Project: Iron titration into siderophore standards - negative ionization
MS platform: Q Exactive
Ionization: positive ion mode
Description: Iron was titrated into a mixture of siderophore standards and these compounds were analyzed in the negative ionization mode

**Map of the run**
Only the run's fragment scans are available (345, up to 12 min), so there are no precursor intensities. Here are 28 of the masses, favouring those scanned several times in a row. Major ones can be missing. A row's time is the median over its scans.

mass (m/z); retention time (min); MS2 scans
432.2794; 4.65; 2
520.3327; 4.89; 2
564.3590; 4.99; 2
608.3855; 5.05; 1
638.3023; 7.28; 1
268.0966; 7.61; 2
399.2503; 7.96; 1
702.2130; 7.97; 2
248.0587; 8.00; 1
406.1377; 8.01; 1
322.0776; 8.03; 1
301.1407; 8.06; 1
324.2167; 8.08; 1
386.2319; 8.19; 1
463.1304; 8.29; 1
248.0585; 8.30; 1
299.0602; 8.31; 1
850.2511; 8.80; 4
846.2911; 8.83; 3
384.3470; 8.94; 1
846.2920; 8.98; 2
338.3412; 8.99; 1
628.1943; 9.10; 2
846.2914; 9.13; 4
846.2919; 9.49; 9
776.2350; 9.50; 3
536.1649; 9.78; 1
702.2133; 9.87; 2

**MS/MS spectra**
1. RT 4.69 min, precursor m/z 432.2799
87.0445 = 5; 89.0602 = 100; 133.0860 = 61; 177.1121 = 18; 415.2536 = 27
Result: [M+NH4]+ of C18H38O10, probably Nonaethylene glycol, OCCOCCOCCOCCOCCOCCOCCOCCOCCO. (p = 0.77).
Structure candidates for C18H38O10 [M+NH4]+, most likely first: Nonaethylene glycol, OCCOCCOCCOCCOCCOCCOCCOCCOCCO (77%); none of these (23%)

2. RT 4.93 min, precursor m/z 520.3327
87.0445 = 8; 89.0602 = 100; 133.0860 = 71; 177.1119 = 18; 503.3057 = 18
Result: [M+NH4]+ of undecaethylene glycol (C22H46O12); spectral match. C(COCCOCCO)OCCOCCOCCOCCOCCOCCOCCOCCO No standard was run, so an isomer is possible.

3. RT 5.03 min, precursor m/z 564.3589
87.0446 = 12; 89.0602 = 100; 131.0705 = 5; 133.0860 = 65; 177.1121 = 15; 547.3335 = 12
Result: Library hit: dodecaethylene glycol; C24H50O13; [M+NH4]+; C(COCCOCCOCCOCCOCCOCCOCCOCCOCCO)OCCOCCO. Regioisomers cannot be ruled out by MS2.

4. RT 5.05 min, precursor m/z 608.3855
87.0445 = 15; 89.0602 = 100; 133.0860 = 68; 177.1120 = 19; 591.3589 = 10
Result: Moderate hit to HO-PEG13-OH, OCCOCCOCCOCCOCCOCCOCCOCCOCCOCCOCCOCCOCCO; C26H54O14 as [M+NH4]+. The formula is firmer than the structure.

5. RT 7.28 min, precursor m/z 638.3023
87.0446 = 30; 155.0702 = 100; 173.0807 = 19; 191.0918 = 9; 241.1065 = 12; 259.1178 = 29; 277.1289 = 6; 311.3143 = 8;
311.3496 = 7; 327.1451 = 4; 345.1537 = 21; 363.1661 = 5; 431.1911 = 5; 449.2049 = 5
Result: [M+NH4]+ of C28H44O15, probably CC(O)CC(=O)OC(C)CC(=O)OC(C)CC(=O)OC(C)CC(=O)OC(C)CC(=O)OC(C)CC(=O)OC(C)CC(=O)O. (p = 0.75).
Structure candidates for C28H44O15 [M+NH4]+, most likely first: CC(O)CC(=O)OC(C)CC(=O)OC(C)CC(=O)OC(C)CC(=O)OC(C)CC(=O)OC(C)CC(=O)OC(C)CC(=O)O (75%); none of these (25%)

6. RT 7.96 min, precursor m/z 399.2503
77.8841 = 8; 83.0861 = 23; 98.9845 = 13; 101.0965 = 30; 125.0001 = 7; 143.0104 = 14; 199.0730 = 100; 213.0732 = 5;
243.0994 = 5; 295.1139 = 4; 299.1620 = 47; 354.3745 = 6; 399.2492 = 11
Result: [M+H]+ of C18H39O7P. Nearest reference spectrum Tri(butoxyethyl)phosphate, CCCCOCCOP(=O)(OCCOCCCC)OCCOCCCC; the fit is partial, so an isomer is as likely.

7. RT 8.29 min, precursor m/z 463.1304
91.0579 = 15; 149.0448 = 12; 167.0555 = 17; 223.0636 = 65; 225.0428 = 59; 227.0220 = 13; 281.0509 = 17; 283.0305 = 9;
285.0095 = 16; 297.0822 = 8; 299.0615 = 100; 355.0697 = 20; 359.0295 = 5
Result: [M+H-2H2O]+ of C23H25F3N2O5S; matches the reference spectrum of C1(C)CN(c2ccc(OC(F)(F)F)cc2)CC(C)N1S(=O)(=O)c1cccc2c1CC(C(=O)O)C2. Isomers are not excluded.

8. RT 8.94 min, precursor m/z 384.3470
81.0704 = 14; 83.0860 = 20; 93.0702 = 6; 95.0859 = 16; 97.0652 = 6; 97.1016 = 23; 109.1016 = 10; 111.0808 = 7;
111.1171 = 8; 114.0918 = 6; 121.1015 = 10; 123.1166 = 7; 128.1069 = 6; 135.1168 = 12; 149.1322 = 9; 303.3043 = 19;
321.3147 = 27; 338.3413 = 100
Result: Ion C23H46NO3+, likely [M+H]+ of C23H45NO3; structure open. (p = 0.98).
Structure candidates for C23H45NO3 [M+H]+, most likely first: 23-amino-23-oxotricosanoic acid, NC(=O)CCCCCCCCCCCCCCCCCCCCCC(=O)O (14%); none of these (86%)

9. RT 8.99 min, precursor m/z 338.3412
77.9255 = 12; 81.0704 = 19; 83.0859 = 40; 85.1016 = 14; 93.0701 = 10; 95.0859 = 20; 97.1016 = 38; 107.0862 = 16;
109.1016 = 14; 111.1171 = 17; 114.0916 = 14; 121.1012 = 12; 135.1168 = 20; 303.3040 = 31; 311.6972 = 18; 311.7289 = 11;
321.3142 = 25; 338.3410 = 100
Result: Ion C22H44NO+, likely [M+H]+ of C22H43NO; structure open. (p = 0.93) Class: Fatty Acyls.

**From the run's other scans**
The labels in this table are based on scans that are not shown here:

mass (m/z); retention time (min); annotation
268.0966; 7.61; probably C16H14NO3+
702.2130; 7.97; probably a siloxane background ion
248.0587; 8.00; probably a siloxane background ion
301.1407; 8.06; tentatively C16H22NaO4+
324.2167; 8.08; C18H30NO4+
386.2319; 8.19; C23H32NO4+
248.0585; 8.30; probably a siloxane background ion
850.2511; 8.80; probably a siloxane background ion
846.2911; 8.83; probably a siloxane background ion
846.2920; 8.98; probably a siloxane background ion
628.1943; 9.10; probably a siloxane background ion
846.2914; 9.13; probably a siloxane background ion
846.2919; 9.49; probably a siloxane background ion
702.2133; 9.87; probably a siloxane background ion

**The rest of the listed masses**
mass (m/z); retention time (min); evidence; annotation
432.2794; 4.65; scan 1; likely Nonaethylene glycol, C18H38O10 [M+NH4]+, usually a lab contaminant
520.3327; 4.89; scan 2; putatively undecaethylene glycol, C22H46O12 [M+NH4]+, usually a lab contaminant
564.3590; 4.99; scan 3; putatively dodecaethylene glycol, C24H50O13 [M+NH4]+, usually a lab contaminant
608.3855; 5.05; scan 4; tentatively HO-PEG13-OH or an isomer, C26H54O14 [M+NH4]+, usually a lab contaminant
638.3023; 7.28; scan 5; likely CC(O)CC(=O)OC(C)CC(=O)OC(C)CC(=O)OC(C)CC(=O)OC(C)CC(=O)OC(C)CC(=O)OC(C)CC(=O)O, C28H44O15 [M+NH4]+, usually a lab contaminant
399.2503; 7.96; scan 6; tentatively Tri(butoxyethyl)phosphate or an isomer, C18H39O7P [M+H]+, usually a lab contaminant
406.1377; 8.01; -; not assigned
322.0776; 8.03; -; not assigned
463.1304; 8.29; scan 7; putatively CC1CN(c2ccc(OC(F)(F)F)cc2)CC(C)N1S(=O)(=O)c1cccc2c1CC(C(=O)O)C2, C23H25F3N2O5S [M+H-2H2O]+
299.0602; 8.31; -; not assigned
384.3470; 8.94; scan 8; probably C23H45NO3 [M+H]+
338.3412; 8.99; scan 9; probably C22H43NO [M+H]+
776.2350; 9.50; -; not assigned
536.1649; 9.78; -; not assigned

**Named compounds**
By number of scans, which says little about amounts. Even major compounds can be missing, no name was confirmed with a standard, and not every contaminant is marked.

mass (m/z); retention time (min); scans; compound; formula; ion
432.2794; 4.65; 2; likely Nonaethylene glycol, usually a lab contaminant; C18H38O10; [M+NH4]+
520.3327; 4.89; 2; putatively undecaethylene glycol, usually a lab contaminant; C22H46O12; [M+NH4]+
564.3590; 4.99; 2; putatively dodecaethylene glycol, usually a lab contaminant; C24H50O13; [M+NH4]+
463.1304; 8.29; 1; putatively CC1CN(c2ccc(OC(F)(F)F)cc2)CC(C)N1S(=O)(=O)c1cccc2c1CC(C(=O)O)C2; C23H25F3N2O5S; [M+H-2H2O]+
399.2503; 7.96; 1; tentatively Tri(butoxyethyl)phosphate or an isomer, usually a lab contaminant; C18H39O7P; [M+H]+
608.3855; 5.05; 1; tentatively HO-PEG13-OH or an isomer, usually a lab contaminant; C26H54O14; [M+NH4]+
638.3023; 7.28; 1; likely CC(O)CC(=O)OC(C)CC(=O)OC(C)CC(=O)OC(C)CC(=O)OC(C)CC(=O)OC(C)CC(=O)OC(C)CC(=O)O, usually a lab contaminant; C28H44O15; [M+NH4]+